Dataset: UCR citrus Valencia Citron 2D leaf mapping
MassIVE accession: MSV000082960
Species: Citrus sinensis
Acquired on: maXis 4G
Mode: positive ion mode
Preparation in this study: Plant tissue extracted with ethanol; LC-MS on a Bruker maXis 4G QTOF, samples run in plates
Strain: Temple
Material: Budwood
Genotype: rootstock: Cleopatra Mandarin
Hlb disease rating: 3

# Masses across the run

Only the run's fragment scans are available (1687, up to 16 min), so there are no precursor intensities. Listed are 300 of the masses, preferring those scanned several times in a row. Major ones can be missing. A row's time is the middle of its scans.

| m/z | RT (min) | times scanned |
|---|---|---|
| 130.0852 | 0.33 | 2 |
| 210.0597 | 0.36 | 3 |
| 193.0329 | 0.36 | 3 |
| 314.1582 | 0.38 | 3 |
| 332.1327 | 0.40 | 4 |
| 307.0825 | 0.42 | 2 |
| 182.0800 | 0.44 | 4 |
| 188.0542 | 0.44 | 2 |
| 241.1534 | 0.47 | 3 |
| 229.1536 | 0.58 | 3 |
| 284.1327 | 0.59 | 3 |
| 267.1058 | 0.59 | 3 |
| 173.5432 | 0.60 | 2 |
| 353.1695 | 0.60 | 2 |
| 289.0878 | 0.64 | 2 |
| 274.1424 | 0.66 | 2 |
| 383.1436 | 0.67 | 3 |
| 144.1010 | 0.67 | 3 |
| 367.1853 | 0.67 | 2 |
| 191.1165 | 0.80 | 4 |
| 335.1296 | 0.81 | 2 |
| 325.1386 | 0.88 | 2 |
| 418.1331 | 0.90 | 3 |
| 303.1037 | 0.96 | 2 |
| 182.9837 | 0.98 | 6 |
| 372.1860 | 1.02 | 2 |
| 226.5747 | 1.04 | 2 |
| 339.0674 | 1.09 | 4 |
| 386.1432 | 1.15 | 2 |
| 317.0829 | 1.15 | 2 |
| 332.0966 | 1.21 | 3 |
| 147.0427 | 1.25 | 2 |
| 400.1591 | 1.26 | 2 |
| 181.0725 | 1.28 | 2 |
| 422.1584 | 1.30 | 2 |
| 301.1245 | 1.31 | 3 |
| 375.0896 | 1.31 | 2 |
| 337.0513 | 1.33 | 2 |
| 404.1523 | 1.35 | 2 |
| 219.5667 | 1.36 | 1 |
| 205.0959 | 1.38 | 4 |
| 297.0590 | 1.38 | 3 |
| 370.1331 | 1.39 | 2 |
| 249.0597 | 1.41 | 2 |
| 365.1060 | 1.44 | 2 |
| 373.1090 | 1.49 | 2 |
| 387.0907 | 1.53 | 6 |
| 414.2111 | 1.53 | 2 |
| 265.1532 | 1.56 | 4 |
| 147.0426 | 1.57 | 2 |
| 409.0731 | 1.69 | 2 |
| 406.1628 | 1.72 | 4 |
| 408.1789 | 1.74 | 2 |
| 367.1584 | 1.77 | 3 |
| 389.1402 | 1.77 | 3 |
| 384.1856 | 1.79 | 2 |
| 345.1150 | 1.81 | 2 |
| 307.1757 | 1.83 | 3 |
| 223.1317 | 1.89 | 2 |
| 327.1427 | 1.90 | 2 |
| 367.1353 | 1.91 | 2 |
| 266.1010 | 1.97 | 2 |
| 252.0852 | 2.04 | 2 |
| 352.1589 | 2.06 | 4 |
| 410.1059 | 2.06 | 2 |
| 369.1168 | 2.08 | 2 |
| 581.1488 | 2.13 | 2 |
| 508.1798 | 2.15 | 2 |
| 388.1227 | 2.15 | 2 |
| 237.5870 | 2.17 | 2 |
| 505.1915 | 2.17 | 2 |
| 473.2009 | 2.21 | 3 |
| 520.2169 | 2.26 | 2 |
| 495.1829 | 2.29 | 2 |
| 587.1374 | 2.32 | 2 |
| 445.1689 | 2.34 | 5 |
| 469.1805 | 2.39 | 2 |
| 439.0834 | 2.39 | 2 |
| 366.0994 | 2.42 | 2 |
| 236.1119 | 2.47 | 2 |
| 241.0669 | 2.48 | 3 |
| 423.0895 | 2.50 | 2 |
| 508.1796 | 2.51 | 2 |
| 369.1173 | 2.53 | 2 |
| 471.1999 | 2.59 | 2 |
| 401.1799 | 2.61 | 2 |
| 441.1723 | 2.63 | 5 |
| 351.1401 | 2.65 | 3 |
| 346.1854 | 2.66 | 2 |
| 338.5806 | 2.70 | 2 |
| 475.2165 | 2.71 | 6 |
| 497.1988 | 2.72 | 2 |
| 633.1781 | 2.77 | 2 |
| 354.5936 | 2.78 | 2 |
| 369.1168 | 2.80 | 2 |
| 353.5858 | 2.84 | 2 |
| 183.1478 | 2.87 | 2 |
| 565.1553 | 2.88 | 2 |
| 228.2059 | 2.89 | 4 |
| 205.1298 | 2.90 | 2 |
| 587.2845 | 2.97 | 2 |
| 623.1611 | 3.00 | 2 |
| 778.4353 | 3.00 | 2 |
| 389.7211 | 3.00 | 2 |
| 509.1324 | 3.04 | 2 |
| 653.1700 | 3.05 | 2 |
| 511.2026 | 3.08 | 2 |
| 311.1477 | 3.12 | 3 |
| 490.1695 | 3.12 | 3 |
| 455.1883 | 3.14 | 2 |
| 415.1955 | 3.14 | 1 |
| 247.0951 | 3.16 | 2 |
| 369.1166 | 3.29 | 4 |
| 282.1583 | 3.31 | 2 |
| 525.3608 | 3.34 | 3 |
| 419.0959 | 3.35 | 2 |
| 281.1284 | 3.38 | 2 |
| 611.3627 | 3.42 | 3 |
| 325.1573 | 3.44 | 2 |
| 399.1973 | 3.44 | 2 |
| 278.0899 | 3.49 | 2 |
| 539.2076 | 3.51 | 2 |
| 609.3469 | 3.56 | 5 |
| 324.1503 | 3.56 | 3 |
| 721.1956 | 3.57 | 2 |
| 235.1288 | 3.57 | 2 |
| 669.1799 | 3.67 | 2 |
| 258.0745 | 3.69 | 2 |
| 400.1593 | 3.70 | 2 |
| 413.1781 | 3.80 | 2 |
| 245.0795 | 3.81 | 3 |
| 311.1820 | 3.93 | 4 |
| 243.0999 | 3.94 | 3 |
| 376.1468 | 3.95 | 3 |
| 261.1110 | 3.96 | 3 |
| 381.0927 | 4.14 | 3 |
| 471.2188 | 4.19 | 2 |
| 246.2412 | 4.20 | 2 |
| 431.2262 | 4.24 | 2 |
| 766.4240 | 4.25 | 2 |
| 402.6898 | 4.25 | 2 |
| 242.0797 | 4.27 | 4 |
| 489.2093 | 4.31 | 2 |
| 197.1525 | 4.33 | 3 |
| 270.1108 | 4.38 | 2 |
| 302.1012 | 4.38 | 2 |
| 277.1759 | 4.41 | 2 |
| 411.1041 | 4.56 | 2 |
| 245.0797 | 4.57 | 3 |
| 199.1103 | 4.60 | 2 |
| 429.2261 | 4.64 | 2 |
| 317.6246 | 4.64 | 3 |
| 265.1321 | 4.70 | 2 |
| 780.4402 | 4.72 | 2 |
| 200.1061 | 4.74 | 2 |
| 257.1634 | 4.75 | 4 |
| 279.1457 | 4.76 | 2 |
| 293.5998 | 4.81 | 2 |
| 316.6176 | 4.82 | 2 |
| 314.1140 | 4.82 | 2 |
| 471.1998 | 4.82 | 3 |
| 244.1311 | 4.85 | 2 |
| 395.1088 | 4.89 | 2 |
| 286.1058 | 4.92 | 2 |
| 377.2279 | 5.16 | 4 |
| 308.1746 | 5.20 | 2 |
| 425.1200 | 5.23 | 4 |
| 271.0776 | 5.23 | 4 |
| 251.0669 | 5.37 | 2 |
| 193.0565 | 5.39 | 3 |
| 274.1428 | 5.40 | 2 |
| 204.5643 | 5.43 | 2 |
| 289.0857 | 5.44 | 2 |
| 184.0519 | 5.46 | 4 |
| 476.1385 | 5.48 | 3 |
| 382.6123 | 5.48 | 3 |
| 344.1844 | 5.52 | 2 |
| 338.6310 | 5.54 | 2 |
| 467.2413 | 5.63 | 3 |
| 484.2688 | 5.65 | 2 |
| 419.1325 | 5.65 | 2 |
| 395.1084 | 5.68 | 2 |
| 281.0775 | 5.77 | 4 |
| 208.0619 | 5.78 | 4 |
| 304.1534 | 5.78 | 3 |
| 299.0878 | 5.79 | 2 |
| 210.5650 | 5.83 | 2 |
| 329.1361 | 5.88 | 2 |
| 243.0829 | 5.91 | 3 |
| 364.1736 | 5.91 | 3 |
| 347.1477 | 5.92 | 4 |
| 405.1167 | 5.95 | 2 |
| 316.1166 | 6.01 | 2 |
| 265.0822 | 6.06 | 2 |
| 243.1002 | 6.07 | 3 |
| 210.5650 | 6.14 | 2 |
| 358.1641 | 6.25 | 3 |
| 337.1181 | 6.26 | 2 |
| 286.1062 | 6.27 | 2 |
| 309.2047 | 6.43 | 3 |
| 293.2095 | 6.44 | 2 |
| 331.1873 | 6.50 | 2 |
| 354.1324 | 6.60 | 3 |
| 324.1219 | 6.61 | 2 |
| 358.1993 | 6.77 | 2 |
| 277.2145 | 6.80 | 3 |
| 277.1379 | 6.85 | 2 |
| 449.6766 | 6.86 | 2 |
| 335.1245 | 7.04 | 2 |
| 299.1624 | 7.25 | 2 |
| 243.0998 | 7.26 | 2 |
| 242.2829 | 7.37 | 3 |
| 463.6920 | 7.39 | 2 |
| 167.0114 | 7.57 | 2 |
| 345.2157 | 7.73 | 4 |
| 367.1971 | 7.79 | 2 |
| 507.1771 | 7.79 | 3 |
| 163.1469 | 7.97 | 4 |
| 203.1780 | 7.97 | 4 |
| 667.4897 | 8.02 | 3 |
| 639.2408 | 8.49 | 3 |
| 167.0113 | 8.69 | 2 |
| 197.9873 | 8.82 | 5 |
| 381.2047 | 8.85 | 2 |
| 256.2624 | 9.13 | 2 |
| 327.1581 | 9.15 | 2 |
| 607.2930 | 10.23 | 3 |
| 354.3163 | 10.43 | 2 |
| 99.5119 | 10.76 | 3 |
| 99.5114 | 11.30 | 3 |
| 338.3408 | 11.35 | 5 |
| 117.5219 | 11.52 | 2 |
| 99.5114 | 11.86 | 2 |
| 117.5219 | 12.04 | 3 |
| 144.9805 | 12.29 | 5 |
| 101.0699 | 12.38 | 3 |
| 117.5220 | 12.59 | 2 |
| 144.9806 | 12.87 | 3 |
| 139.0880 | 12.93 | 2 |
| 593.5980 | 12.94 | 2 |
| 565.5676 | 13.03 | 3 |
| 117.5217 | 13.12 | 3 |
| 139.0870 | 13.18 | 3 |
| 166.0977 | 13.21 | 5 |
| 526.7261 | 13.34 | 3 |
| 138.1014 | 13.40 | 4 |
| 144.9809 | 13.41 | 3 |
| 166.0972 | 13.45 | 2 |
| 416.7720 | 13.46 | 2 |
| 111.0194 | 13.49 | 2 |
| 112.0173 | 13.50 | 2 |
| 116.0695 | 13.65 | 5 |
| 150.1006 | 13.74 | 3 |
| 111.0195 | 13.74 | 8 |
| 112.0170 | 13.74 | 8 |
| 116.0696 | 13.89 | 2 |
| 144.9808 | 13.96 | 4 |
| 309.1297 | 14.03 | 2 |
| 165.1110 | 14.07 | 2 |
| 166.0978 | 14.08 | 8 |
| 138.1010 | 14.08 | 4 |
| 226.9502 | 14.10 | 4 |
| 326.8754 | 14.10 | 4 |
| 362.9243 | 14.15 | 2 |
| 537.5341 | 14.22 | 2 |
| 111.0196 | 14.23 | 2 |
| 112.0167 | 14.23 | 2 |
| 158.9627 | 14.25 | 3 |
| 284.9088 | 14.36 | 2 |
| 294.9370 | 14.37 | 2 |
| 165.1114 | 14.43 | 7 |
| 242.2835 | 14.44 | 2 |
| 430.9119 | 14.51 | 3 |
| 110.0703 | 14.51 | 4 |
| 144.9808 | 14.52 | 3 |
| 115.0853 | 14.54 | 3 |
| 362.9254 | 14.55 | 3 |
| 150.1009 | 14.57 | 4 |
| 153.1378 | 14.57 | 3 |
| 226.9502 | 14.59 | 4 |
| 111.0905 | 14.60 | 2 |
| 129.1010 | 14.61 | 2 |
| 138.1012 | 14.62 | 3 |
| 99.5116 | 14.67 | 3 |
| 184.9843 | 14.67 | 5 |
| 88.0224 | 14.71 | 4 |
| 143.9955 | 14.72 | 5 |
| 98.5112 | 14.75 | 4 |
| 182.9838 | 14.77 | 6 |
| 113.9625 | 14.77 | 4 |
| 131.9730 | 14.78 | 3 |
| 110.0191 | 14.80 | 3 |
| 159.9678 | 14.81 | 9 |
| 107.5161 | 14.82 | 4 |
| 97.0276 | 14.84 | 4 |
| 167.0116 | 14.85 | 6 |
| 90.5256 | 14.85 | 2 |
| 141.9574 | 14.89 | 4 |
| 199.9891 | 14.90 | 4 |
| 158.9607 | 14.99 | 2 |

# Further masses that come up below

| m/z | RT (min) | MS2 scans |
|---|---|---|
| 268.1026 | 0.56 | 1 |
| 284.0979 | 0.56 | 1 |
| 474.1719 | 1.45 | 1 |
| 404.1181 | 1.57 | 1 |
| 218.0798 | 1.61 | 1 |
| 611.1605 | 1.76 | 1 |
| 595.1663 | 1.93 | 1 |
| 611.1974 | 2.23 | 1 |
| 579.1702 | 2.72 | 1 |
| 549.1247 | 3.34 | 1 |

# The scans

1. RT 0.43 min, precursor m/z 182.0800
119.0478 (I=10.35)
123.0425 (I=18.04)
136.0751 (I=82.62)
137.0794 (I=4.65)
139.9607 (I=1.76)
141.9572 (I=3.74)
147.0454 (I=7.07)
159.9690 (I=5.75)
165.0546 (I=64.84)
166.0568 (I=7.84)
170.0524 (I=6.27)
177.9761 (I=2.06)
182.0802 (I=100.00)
Assigned ions: 165.0546 C9H9O3+, 136.0751 C8H10NO+, 123.0425 C7H7O2+, 119.0478 C8H7O+. C9H11NO3, seen as [M+H]+. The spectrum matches Tyrosine, O=C(O)C(N)Cc1ccc(O)cc1 (MSI level 2). (Organic acids and derivatives > Carboxylic acids and derivatives)

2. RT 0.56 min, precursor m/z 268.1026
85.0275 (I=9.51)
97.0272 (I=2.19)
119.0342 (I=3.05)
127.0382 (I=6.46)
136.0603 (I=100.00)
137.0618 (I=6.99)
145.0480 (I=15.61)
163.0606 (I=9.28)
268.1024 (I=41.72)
Assigned product ions: 163.0606 C7H7N4O+, 127.0382 C6H7O3+, 85.0275 C4H5O2+. [M+H]+ of C10H13N5O4, probably Adenosine, Nc1ncnc2c1ncn2C1OC(CO)C(O)C1O.
Chance of each structure for C10H13N5O4 [M+H]+: Adenosine, Nc1ncnc2c1ncn2C1OC(CO)C(O)C1O 0.78; other 0.22

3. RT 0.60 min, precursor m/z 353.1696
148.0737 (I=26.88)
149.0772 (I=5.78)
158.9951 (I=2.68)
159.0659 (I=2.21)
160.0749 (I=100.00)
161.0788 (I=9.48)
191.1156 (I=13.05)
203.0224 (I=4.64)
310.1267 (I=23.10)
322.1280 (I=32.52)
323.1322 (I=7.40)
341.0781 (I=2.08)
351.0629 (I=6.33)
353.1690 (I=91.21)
Peaks explained: 322.1280 C16H20NO6+, 310.1267 C15H20NO6+, 160.0749 C10H10NO+. Tentatively CNCCc1c[nH]c2ccc(OC3OC(CO)C(O)C(O)C3O)cc12 or a related isomer (C17H24N2O6, [M+H]+). Likely class: Organooxygen compounds.

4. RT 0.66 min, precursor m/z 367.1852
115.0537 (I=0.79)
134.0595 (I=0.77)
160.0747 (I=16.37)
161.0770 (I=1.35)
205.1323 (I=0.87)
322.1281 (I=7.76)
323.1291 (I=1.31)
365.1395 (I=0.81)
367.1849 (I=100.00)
Assigned ions: 322.1281 C16H20NO6+, 160.0747 C10H10NO+. Tentatively CN(C)CCc1c[nH]c2ccc(OC3OC(CO)C(O)C(O)C3O)cc12 or a related isomer (C18H26N2O6, [M+H]+).

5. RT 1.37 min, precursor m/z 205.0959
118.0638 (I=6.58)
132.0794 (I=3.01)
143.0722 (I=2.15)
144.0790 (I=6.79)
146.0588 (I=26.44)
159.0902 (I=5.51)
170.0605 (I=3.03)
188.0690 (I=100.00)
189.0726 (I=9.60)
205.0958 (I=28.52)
Losses: H3N (ammonia) to 188.0690. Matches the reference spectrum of Tryptophan. Formula C11H12N2O2, ion [M+H]+, structure OC(=O)C(N)Cc1c[nH]c2ccccc12. Ambiguous: O=C(O)CNCc1c[nH]c2ccccc12 fits too.

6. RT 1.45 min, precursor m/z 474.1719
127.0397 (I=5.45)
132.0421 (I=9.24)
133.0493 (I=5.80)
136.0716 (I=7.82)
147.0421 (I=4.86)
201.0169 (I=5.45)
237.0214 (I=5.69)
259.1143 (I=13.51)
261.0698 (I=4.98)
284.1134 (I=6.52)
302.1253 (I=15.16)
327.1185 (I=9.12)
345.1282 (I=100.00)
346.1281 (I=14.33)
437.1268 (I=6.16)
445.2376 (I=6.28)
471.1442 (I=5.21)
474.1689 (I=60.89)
Tentatively Folinic acid, Nc1nc(=O)c2c([nH]1)NCC(CNc1ccc(C(=O)NC(CCC(=O)O)C(=O)O)cc1)N2C=O (C20H23N7O7, [M+H]+). A better scan would help confirm this.
Chance of each structure for C20H23N7O7 [M+H]+: Folinic acid, Nc1nc(=O)c2c([nH]1)NCC(CNc1ccc(C(=O)NC(CCC(=O)O)C(=O)O)cc1)N2C=O 0.58; CN1C(=O)c2nc(N)nc(=O)n2CC1CNc1ccc(C(=O)NC(CCC(=O)O)C(=O)O)cc1 0.03; other 0.39

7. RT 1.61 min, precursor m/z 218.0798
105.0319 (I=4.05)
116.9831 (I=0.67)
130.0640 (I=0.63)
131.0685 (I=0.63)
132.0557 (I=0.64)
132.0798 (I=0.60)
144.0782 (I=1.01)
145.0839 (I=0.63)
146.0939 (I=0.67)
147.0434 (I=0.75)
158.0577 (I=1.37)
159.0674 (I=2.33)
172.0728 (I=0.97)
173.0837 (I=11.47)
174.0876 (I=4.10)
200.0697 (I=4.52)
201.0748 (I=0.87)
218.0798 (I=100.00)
Tentatively 2-(1-methyl-4-oxoquinolin-2-yl)acetic acid, Cn1c(CC(=O)O)cc(=O)c2ccccc21 (C12H11NO3, [M+H]+). Likely class: Quinolines and derivatives.
Chance of each structure for C12H11NO3 [M+H]+: 2-(1-methyl-4-oxoquinolin-2-yl)acetic acid, Cn1c(CC(=O)O)cc(=O)c2ccccc21 0.55; 2-(1-methyl-2-oxoquinolin-4-yl)acetic acid, Cn1c(=O)cc(CC(=O)O)c2ccccc21 0.06; other 0.39

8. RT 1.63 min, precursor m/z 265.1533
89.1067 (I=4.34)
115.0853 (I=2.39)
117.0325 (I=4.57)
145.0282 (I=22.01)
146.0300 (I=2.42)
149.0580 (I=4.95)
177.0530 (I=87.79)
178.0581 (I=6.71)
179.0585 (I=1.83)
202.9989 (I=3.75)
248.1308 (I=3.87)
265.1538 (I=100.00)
Characteristic ions: 177.0530 feruloyl acylium. [M+H]+, C14H20N2O3, c1(OC)cc(C=CC(=O)NCCCCN)ccc1O, Feruloylputrescine [level 2] Isomers are not excluded.

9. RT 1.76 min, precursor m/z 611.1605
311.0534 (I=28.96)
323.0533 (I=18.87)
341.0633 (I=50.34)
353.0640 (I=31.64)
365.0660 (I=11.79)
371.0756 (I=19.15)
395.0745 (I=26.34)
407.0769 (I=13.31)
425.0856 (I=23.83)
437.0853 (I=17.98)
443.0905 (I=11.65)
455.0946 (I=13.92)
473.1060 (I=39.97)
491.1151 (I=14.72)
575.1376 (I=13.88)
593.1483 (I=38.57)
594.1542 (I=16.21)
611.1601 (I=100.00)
Assigned ions: 473.1060 C23H21O11+, 341.0633 C18H13O7+, 311.0534 C17H11O6+. [M+H]+ of C27H30O16. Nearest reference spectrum Luteolin 6-C-glucoside 8-C-arabinoside, O=c1cc(-c2ccc(O)c(O)c2)oc2c(C3OC(CO)C(O)C(O)C3O)c(O)c(C3OC(CO)C(O)C(O)C3O)c(O)c12; the fit is partial, so an isomer is as likely. (Phenylpropanoids and polyketides / Flavonoids)

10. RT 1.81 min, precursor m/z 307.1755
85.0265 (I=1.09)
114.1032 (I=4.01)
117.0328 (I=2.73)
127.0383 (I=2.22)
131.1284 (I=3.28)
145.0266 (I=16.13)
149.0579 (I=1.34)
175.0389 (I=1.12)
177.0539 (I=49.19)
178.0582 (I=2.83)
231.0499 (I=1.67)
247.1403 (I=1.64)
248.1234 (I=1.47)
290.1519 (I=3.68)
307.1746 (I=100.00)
The precursor loses H3N (ammonia) to 290.1519, C10H8O3 (a feruloyl unit) to 131.1284. Marker ions: 177.0539 feruloyl acylium. [M+H]+ of C15H22N4O3. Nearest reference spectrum Feruloyl agmatine, COc1cc(C=CC(=O)NCCCCN=C(N)N)ccc1O; the fit is partial, so an isomer is as likely.

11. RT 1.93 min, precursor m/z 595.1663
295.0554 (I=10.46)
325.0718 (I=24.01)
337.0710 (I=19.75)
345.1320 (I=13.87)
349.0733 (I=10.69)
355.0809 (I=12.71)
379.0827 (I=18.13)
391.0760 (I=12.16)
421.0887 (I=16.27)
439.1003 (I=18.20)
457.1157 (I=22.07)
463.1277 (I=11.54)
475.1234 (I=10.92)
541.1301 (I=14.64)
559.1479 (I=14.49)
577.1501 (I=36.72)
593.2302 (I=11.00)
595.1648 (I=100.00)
The precursor loses H2O (water) to 577.1501. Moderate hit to Vicenin 2, O=c1cc(-c2ccc(O)cc2)oc2c(C3OC(CO)C(O)C(O)C3O)c(O)c(C3OC(CO)C(O)C(O)C3O)c(O)c12; C27H30O15 as [M+H]+. The formula is firmer than the structure. Ambiguous: 5,7-dihydroxy-3-(4-hydroxyphenyl)-6,8-bis[3,4,5-trihydroxy-6-(hydroxymethyl)oxan-2-yl]chromen-4-one (O=c1c(-c2ccc(O)cc2)coc2c(C3OC(CO)C(O)C(O)C3O)c(O)c(C3OC(CO)C(O)C(O)C3O)c(O)c12) fits too. (Phenylpropanoids and polyketides / Flavonoids)

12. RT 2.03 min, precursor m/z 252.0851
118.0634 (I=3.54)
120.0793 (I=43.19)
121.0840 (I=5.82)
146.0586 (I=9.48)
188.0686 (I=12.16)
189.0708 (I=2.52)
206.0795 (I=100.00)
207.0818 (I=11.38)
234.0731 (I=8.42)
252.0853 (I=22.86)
Fragments: 206.0795 C11H12NO3+, 146.0586 C9H8NO+, 120.0793 C8H10N+. [M+H]+ of C12H13NO5, probably n-carboxyacetyl-d-phenylalanine, O=C(O)CC(=O)NC(Cc1ccccc1)C(=O)O. Likely class: Carboxylic acids and derivatives.
Chance of each structure for C12H13NO5 [M+H]+: n-carboxyacetyl-d-phenylalanine, O=C(O)CC(=O)NC(Cc1ccccc1)C(=O)O 0.74; other 0.26

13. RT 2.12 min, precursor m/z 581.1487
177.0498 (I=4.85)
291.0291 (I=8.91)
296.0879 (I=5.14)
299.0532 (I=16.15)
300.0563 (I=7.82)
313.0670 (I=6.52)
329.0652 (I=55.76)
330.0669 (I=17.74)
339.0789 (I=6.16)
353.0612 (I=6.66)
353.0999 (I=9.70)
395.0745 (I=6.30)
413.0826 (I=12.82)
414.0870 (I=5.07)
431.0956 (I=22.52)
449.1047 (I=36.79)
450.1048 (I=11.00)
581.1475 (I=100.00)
Tentative: 2''-O-beta-D-Xylopyranosylorientin (C26H28O15, [M+H]+), O=c1cc(-c2ccc(O)c(O)c2)oc2c(C3OC(CO)C(O)C(O)C3OC3OCC(O)C(O)C3O)c(O)cc(O)c12, or a close isomer.

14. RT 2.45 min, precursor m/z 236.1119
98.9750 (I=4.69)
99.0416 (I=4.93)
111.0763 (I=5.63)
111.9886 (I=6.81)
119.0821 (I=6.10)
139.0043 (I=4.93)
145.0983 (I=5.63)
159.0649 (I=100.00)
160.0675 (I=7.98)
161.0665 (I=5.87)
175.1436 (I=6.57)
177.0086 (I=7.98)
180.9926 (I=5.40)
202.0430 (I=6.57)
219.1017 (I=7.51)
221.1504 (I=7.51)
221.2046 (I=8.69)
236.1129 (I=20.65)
[M+NH4]+ of C9H14O6, probably triacetin, CC(=O)OCC(COC(C)=O)OC(C)=O. A better scan would help confirm this.
Chance of each structure for C9H14O6 [M+NH4]+: triacetin, CC(=O)OCC(COC(C)=O)OC(C)=O 0.83; other 0.17

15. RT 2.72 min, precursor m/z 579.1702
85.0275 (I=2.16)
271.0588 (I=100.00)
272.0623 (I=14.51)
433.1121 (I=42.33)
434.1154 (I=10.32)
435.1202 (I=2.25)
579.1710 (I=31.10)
Fragments: 433.1121 C21H21O10+, 271.0588 C15H11O5+. Tentatively Isorhoifolin, CC1OC(OCC2OC(Oc3cc(O)c4c(=O)cc(-c5ccc(O)cc5)oc4c3)C(O)C(O)C2O)C(O)C(O)C1O or a related isomer (C27H30O14, [M+H]+).

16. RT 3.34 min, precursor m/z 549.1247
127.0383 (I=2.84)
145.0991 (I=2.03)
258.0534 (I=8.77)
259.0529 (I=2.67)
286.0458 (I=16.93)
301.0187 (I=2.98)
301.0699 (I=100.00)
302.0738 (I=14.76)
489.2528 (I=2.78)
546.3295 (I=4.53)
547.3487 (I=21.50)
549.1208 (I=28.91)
Tentatively Luteolin 4'-methyl ether 7-(6''-malonylglucoside), COc1ccc(-c2cc(=O)c3c(O)cc(OC4OC(COC(=O)CC(=O)O)C(O)C(O)C4O)cc3o2)cc1O or a related isomer (C25H24O14, [M+H]+). Likely class: Flavonoids.
Chance of each structure: Luteolin 4'-methyl ether 7-(6''-malonylglucoside), COc1ccc(-c2cc(=O)c3c(O)cc(OC4OC(COC(=O)CC(=O)O)C(O)C(O)C4O)cc3o2)cc1O as [M+H]+ 0.17; Chrysoeriol 7-O-(6''-malonyl-glucoside), COc1cc(-c2cc(=O)c3c(O)cc(OC4OC(COC(=O)CC(=O)O)C(O)C(O)C4O)cc3o2)ccc1O as [M+H]+ 0.06; Peonidin 3-(6''-malonyl-glucoside), COc1cc(-c2[o+]c3cc(O)cc(O)c3cc2OC2OC(COC(=O)CC(=O)O)C(O)C(O)C2O)ccc1O as [M]+ 0.05; other 0.72

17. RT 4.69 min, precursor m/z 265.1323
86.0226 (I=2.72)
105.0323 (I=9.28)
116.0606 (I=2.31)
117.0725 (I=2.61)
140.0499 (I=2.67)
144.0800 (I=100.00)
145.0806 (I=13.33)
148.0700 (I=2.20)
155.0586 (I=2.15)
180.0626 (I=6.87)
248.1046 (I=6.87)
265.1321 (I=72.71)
Tentatively N-[2-(1H-indol-3-yl)ethyl]benzamide, O=C(NCCc1c[nH]c2ccccc12)c1ccccc1 (C17H16N2O, [M+H]+). Likely class: Indoles and derivatives. A better scan would help confirm this.
Chance of each structure for C17H16N2O [M+H]+: N-[2-(1H-indol-3-yl)ethyl]benzamide, O=C(NCCc1c[nH]c2ccccc12)c1ccccc1 0.61; 2-[2-(1H-indol-3-yl)ethyliminomethyl]phenol, Oc1ccccc1C=NCCc1c[nH]c2ccccc12 0.04; other 0.35

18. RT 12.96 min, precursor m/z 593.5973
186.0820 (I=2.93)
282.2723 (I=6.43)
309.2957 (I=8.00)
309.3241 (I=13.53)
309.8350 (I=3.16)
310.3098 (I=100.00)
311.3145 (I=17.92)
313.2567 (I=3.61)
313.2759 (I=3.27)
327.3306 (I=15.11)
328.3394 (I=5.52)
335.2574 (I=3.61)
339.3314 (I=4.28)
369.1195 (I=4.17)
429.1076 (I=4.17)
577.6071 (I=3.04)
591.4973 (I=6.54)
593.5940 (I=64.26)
Tentatively CCCCCCCCCCCCCCCCCC(=O)NCCNC(=O)CCCCCCCCCCCCCCCCC or a related isomer (C38H76N2O2, [M+H]+). A better scan would help confirm this.

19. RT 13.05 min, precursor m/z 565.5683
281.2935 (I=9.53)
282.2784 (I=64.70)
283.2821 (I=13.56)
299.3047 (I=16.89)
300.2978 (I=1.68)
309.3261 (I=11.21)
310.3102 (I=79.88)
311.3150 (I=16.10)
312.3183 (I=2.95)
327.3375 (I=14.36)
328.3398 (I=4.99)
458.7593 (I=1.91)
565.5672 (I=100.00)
Assigned product ions: 327.3375 C20H43N2O+, 310.3102 C20H40NO+, 299.3047 C18H39N2O+, 282.2784 C18H36NO+. [M+H]+ of C36H72N2O2; probably N-[2-(hexadecanoylamino)ethyl]octadecanamide, CCCCCCCCCCCCCCCCCC(=O)NCCNC(=O)CCCCCCCCCCCCCCC or a near isomer. Likely class: Fatty Acyls.

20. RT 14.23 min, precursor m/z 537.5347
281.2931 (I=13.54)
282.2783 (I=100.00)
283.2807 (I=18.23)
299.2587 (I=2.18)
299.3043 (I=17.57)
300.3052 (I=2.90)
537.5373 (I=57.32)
Assigned product ions: 299.3043 C18H39N2O+, 282.2783 C18H36NO+, 281.2931 C18H37N2+. Tentatively N-[2-(hexadecanoylamino)ethyl]hexadecanamide, CCCCCCCCCCCCCCCC(=O)NCCNC(=O)CCCCCCCCCCCCCCC or a related isomer (C34H68N2O2, [M+H]+). Likely class: Fatty Acyls.

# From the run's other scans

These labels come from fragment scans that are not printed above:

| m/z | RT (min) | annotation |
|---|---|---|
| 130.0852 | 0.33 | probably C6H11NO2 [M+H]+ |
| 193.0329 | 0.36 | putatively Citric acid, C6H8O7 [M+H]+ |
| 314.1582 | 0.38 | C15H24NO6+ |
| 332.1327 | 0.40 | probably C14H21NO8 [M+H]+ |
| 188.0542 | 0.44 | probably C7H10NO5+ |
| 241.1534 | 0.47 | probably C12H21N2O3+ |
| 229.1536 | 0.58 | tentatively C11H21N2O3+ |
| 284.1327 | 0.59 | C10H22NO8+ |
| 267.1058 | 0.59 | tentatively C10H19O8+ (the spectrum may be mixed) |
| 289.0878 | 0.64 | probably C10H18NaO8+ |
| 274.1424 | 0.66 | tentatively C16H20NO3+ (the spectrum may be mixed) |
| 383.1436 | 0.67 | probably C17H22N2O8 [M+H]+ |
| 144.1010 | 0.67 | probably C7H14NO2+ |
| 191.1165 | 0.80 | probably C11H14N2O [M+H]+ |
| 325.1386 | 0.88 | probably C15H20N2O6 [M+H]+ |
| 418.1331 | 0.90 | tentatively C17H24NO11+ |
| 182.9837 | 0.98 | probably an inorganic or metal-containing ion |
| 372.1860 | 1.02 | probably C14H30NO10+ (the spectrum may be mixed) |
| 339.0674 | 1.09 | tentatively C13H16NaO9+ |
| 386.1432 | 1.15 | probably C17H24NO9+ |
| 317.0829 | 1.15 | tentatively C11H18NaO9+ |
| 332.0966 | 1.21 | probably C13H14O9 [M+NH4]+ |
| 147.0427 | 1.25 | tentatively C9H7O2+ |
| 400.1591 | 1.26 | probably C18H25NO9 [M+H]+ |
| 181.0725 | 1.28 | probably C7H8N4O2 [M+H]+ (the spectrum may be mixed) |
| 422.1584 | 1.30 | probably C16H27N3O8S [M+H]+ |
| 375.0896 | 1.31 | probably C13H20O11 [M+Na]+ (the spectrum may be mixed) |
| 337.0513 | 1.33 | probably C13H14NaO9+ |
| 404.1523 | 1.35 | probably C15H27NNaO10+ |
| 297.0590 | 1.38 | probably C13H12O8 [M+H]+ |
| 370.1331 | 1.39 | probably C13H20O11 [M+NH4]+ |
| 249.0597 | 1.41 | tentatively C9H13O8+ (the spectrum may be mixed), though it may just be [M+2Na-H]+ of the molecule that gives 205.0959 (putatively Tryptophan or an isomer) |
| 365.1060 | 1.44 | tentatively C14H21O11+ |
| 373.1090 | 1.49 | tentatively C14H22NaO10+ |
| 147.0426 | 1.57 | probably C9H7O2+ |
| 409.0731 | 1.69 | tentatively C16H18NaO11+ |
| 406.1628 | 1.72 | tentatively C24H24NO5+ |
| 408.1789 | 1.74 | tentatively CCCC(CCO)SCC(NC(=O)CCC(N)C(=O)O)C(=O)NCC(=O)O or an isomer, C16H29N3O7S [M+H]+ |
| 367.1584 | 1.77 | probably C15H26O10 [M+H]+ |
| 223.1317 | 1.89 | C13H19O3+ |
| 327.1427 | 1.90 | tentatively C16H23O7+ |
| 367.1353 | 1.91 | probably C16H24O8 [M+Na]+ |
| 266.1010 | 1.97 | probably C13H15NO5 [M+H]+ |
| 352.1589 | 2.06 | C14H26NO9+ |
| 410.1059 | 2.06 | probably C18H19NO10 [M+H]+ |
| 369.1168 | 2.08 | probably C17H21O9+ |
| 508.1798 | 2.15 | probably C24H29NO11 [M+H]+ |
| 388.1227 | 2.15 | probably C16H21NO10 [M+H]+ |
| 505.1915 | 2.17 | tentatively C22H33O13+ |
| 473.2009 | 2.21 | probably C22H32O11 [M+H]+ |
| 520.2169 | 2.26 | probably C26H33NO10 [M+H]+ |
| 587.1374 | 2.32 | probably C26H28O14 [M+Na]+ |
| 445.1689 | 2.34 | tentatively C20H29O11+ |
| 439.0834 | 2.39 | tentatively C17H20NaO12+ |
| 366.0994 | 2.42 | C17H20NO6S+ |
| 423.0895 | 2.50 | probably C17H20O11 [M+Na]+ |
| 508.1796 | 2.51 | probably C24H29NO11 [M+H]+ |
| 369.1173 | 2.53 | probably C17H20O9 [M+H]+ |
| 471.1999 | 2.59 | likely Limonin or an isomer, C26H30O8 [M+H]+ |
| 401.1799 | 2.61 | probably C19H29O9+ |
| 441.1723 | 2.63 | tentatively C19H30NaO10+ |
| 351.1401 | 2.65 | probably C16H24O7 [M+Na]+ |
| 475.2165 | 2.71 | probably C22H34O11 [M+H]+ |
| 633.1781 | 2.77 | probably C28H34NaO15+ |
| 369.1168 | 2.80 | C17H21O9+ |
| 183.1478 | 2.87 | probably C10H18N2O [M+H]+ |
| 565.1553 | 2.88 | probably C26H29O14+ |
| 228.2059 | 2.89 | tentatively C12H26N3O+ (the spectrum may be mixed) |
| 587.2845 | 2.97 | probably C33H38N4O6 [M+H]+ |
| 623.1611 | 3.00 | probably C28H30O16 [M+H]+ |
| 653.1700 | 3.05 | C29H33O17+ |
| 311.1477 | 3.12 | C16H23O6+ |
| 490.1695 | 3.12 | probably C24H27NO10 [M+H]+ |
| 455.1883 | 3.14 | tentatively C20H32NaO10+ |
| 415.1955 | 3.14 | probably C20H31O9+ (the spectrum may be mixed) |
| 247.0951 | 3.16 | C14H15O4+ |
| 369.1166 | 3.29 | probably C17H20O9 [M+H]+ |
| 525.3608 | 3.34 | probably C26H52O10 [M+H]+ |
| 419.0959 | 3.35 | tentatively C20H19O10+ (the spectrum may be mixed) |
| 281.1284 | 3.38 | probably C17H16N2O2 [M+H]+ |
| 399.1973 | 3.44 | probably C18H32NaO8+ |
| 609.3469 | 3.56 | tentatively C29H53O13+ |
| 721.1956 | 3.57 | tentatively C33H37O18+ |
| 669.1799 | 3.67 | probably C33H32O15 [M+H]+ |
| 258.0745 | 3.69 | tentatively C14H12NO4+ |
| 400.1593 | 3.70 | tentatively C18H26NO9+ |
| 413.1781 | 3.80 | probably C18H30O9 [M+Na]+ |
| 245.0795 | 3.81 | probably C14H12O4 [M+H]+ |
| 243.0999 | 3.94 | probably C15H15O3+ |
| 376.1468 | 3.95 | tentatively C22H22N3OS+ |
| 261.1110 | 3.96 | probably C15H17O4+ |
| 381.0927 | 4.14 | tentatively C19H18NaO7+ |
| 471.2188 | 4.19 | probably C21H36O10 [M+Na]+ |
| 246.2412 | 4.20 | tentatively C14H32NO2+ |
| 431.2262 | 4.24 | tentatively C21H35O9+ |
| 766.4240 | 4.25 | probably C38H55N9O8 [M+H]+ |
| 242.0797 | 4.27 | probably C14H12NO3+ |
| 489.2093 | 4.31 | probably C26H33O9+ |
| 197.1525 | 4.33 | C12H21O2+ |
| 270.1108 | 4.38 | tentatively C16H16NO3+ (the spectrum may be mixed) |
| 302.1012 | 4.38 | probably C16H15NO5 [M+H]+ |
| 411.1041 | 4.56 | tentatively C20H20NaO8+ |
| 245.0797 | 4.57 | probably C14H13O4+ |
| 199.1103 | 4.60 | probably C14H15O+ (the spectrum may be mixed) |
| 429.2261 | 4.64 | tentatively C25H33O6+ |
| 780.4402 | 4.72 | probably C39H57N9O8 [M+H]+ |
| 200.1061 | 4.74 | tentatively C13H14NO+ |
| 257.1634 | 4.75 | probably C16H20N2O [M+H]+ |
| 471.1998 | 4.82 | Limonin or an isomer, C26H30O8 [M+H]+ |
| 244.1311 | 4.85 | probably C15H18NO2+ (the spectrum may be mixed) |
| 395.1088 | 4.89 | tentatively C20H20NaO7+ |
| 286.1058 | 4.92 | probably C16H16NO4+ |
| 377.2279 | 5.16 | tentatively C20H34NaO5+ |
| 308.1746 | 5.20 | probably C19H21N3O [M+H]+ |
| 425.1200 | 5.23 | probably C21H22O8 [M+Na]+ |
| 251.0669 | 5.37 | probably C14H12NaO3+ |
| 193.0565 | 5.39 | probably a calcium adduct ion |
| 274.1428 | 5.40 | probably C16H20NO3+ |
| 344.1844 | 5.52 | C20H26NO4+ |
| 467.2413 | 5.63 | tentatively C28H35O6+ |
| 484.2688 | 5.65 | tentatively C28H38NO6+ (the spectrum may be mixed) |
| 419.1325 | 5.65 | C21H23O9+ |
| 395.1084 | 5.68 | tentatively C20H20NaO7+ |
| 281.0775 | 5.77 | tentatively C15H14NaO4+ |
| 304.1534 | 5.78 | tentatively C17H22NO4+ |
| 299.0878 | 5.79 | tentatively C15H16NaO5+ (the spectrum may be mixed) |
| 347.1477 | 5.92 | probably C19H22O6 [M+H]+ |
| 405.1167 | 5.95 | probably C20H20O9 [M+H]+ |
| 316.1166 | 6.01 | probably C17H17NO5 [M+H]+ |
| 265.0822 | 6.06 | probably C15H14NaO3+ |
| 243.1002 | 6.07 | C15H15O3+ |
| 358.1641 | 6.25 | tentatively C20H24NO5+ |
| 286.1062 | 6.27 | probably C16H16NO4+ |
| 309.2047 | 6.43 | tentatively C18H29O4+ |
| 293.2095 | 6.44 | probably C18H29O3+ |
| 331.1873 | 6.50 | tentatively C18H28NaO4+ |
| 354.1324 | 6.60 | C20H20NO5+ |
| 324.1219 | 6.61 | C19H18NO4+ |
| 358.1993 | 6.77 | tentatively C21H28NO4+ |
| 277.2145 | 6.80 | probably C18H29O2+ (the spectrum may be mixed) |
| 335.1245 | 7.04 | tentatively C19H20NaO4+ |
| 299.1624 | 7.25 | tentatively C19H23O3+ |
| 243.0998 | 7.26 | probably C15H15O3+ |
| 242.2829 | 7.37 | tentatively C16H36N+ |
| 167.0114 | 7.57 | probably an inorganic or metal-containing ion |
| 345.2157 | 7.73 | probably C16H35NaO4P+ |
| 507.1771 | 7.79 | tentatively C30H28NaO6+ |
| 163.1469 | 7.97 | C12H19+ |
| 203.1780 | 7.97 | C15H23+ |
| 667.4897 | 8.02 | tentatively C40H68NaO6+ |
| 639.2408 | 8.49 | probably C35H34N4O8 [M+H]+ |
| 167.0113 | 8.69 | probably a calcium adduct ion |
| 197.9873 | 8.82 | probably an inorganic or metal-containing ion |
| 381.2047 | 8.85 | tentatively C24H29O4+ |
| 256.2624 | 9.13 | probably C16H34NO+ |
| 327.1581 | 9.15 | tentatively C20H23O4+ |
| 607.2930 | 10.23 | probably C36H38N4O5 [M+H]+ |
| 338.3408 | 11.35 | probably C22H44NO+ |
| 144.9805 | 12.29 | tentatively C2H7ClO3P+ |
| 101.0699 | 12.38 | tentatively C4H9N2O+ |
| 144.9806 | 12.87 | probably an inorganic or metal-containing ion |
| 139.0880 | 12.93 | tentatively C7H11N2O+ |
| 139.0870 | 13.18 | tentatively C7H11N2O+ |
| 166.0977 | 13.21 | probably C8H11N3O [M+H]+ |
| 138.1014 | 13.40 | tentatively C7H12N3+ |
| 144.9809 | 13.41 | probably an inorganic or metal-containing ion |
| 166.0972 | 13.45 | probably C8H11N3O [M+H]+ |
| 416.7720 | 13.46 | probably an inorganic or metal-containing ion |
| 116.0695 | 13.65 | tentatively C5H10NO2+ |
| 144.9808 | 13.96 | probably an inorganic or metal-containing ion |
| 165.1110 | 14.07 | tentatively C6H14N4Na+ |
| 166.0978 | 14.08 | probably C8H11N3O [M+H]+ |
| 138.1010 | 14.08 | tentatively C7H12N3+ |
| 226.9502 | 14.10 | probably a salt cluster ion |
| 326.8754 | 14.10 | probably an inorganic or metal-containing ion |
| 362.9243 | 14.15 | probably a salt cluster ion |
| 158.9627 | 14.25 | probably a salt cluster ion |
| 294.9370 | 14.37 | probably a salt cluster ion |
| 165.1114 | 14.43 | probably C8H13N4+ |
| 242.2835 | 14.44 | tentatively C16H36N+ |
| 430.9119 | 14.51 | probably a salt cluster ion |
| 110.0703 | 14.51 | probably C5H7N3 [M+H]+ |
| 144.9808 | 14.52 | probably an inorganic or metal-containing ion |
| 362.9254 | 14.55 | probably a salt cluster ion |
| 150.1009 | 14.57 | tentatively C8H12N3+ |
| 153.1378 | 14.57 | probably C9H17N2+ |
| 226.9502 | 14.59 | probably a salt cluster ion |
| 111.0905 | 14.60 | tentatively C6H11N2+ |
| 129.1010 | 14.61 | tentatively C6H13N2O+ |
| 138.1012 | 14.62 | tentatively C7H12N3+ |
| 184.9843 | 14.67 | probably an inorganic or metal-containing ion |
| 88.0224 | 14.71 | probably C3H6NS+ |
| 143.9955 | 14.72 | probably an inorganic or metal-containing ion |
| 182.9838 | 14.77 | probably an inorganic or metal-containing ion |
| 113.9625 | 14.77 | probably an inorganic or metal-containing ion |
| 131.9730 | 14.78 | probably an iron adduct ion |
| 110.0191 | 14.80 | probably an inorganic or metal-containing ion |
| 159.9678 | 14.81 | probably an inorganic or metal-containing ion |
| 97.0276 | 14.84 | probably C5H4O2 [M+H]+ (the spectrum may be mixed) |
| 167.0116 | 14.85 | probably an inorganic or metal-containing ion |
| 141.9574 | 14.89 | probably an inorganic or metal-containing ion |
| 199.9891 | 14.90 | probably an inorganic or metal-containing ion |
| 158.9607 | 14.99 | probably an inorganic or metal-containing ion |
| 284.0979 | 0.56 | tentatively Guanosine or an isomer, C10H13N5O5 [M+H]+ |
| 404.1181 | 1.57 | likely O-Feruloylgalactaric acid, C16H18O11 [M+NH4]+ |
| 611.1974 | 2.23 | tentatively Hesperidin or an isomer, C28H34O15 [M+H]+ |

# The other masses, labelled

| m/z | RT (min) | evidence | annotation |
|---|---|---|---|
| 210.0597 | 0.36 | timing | probably [M+NH4]+ of the molecule that gives 193.0329 (putatively Citric acid) |
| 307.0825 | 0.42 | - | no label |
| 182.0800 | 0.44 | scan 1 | putatively Tyrosine, C9H11NO3 [M+H]+ |
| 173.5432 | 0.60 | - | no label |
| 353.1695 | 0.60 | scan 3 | tentatively CNCCc1c[nH]c2ccc(OC3OC(CO)C(O)C(O)C3O)cc12 or an isomer, C17H24N2O6 [M+H]+ |
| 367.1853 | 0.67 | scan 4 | tentatively CN(C)CCc1c[nH]c2ccc(OC3OC(CO)C(O)C(O)C3O)cc12 or an isomer, C18H26N2O6 [M+H]+ |
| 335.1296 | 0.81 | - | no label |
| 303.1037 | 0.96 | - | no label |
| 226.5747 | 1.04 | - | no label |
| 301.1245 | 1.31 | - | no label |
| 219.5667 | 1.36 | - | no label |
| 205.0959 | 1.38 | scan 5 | putatively Tryptophan or an isomer, C11H12N2O2 [M+H]+ |
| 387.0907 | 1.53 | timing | probably [M+H]+ of the molecule that gives 404.1181 (likely O-Feruloylgalactaric acid) |
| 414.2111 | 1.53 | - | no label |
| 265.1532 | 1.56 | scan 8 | putatively Feruloylputrescine, C14H20N2O3 [M+H]+ |
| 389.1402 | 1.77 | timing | probably [M+Na]+ of the molecule that gives 367.1584 (C15H26O10) |
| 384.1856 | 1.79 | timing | probably [M+NH4]+ of the molecule that gives 367.1584 (C15H26O10) |
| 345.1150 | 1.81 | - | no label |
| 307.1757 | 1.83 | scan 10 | tentatively Feruloyl agmatine or an isomer, C15H22N4O3 [M+H]+ |
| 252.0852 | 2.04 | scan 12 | likely n-carboxyacetyl-d-phenylalanine, C12H13NO5 [M+H]+ |
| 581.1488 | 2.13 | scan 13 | tentatively 2''-O-beta-D-Xylopyranosylorientin or an isomer, C26H28O15 [M+H]+ |
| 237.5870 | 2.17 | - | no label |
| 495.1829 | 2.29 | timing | probably [M+Na]+ of the molecule that gives 473.2009 (C22H32O11) |
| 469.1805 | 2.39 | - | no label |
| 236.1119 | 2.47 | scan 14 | likely triacetin, C9H14O6 [M+NH4]+ |
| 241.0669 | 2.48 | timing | probably [M+Na]+ of the molecule that gives 236.1119 (likely triacetin) |
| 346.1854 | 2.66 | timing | probably [M+NH4]+ of the molecule that gives 351.1401 (C16H24O7) |
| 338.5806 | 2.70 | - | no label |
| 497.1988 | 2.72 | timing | probably [M+Na]+ of the molecule that gives 475.2165 (C22H34O11) |
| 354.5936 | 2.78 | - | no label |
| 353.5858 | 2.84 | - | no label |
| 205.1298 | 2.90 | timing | probably [M+Na]+ of the molecule that gives 183.1478 (C10H18N2O) |
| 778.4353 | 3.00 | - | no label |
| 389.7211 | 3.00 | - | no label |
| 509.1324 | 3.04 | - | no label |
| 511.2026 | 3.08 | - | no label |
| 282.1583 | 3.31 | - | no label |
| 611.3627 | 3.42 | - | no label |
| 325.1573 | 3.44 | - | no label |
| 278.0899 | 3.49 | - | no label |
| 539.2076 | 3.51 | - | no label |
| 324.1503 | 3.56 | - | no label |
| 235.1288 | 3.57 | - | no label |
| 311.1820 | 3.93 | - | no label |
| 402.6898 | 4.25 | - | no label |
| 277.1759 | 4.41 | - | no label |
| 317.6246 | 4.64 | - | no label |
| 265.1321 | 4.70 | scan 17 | tentatively N-[2-(1H-indol-3-yl)ethyl]benzamide, C17H16N2O [M+H]+ |
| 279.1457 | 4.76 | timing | probably [M+Na]+ of the molecule that gives 257.1634 (C16H20N2O) |
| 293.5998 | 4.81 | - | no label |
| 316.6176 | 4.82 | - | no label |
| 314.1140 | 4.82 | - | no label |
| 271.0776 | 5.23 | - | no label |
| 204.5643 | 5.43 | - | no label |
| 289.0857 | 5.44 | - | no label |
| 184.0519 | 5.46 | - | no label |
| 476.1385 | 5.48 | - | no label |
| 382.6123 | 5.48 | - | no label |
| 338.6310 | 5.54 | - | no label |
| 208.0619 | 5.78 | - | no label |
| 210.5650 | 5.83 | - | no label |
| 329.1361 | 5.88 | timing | probably [M+H-H2O]+ of the molecule that gives 347.1477 (C19H22O6) |
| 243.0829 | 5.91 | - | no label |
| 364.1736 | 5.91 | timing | probably [M+NH4]+ of the molecule that gives 347.1477 (C19H22O6) |
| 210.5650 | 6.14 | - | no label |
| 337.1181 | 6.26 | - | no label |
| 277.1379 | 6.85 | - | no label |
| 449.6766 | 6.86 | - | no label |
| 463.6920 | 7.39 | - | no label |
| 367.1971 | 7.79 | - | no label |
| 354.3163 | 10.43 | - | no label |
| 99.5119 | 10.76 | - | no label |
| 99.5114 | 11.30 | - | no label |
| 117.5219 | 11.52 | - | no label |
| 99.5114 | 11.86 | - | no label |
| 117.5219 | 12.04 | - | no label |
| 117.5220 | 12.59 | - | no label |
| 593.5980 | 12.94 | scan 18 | tentatively CCCCCCCCCCCCCCCCCC(=O)NCCNC(=O)CCCCCCCCCCCCCCCCC or an isomer, C38H76N2O2 [M+H]+, usually a lab contaminant |
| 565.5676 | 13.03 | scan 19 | likely N-[2-(hexadecanoylamino)ethyl]octadecanamide or an isomer, C36H72N2O2 [M+H]+, usually a lab contaminant |
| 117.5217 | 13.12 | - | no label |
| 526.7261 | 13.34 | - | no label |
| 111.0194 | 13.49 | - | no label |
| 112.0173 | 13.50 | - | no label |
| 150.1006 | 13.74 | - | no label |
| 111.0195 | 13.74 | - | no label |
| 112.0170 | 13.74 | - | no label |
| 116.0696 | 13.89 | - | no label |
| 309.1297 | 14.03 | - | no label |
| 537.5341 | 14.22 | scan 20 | tentatively N-[2-(hexadecanoylamino)ethyl]hexadecanamide or an isomer, C34H68N2O2 [M+H]+, usually a lab contaminant |
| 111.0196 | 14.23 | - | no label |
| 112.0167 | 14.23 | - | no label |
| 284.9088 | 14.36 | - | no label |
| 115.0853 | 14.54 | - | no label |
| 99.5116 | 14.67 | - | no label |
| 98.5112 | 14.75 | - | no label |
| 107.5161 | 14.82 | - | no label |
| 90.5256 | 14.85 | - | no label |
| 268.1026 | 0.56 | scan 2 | likely Adenosine, C10H13N5O4 [M+H]+ |
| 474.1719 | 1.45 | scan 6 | tentatively Folinic acid, C20H23N7O7 [M+H]+ |
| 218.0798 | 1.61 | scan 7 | tentatively 2-(1-methyl-4-oxoquinolin-2-yl)acetic acid, C12H11NO3 [M+H]+ |
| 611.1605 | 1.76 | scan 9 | tentatively Luteolin 6-C-glucoside 8-C-arabinoside or an isomer, C27H30O16 [M+H]+ |
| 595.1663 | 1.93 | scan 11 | tentatively Vicenin 2 or an isomer, C27H30O15 [M+H]+ |
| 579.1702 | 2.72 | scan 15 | tentatively Isorhoifolin or an isomer, C27H30O14 [M+H]+ |
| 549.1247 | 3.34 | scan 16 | tentatively Luteolin 4'-methyl ether 7-(6''-malonylglucoside) or an isomer, C25H24O14 [M+H]+ |

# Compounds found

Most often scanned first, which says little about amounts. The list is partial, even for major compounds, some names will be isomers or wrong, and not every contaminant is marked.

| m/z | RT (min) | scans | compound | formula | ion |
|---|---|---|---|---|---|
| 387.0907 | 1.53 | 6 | likely O-Feruloylgalactaric acid | C16H18O11 | probably [M+H]+ |
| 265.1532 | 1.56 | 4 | putatively Feruloylputrescine | C14H20N2O3 | [M+H]+ |
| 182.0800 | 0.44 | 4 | putatively Tyrosine | C9H11NO3 | [M+H]+ |
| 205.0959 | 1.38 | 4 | putatively Tryptophan or an isomer | C11H12N2O2 | [M+H]+ |
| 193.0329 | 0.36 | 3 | putatively Citric acid | C6H8O7 | [M+H]+ |
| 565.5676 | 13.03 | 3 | likely N-[2-(hexadecanoylamino)ethyl]octadecanamide or an isomer, usually a lab contaminant | C36H72N2O2 | [M+H]+ |
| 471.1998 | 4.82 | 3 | Limonin or an isomer | C26H30O8 | [M+H]+ |
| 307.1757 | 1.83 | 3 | tentatively Feruloyl agmatine or an isomer | C15H22N4O3 | [M+H]+ |
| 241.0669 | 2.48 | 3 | likely triacetin | C9H14O6 | probably [M+Na]+ |
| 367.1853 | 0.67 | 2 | tentatively CN(C)CCc1c[nH]c2ccc(OC3OC(CO)C(O)C(O)C3O)cc12 or an isomer | C18H26N2O6 | [M+H]+ |
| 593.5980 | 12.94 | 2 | tentatively CCCCCCCCCCCCCCCCCC(=O)NCCNC(=O)CCCCCCCCCCCCCCCCC or an isomer, usually a lab contaminant | C38H76N2O2 | [M+H]+ |
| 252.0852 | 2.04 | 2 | likely n-carboxyacetyl-d-phenylalanine | C12H13NO5 | [M+H]+ |
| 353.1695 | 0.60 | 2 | tentatively CNCCc1c[nH]c2ccc(OC3OC(CO)C(O)C(O)C3O)cc12 or an isomer | C17H24N2O6 | [M+H]+ |
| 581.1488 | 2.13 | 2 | tentatively 2''-O-beta-D-Xylopyranosylorientin or an isomer | C26H28O15 | [M+H]+ |
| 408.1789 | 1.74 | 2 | tentatively CCCC(CCO)SCC(NC(=O)CCC(N)C(=O)O)C(=O)NCC(=O)O or an isomer | C16H29N3O7S | [M+H]+ |
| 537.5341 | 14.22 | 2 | tentatively N-[2-(hexadecanoylamino)ethyl]hexadecanamide or an isomer, usually a lab contaminant | C34H68N2O2 | [M+H]+ |
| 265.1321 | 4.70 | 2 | tentatively N-[2-(1H-indol-3-yl)ethyl]benzamide | C17H16N2O | [M+H]+ |
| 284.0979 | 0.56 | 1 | tentatively Guanosine or an isomer | C10H13N5O5 | [M+H]+ |
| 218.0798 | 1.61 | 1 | tentatively 2-(1-methyl-4-oxoquinolin-2-yl)acetic acid | C12H11NO3 | [M+H]+ |
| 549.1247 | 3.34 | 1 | tentatively Luteolin 4'-methyl ether 7-(6''-malonylglucoside) or an isomer | C25H24O14 | [M+H]+ |
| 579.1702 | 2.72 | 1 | tentatively Isorhoifolin or an isomer | C27H30O14 | [M+H]+ |
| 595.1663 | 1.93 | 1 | tentatively Vicenin 2 or an isomer | C27H30O15 | [M+H]+ |
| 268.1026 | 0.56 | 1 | likely Adenosine | C10H13N5O4 | [M+H]+ |
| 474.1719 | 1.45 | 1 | tentatively Folinic acid | C20H23N7O7 | [M+H]+ |
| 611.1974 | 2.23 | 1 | tentatively Hesperidin or an isomer | C28H34O15 | [M+H]+ |
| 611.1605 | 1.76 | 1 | tentatively Luteolin 6-C-glucoside 8-C-arabinoside or an isomer | C27H30O16 | [M+H]+ |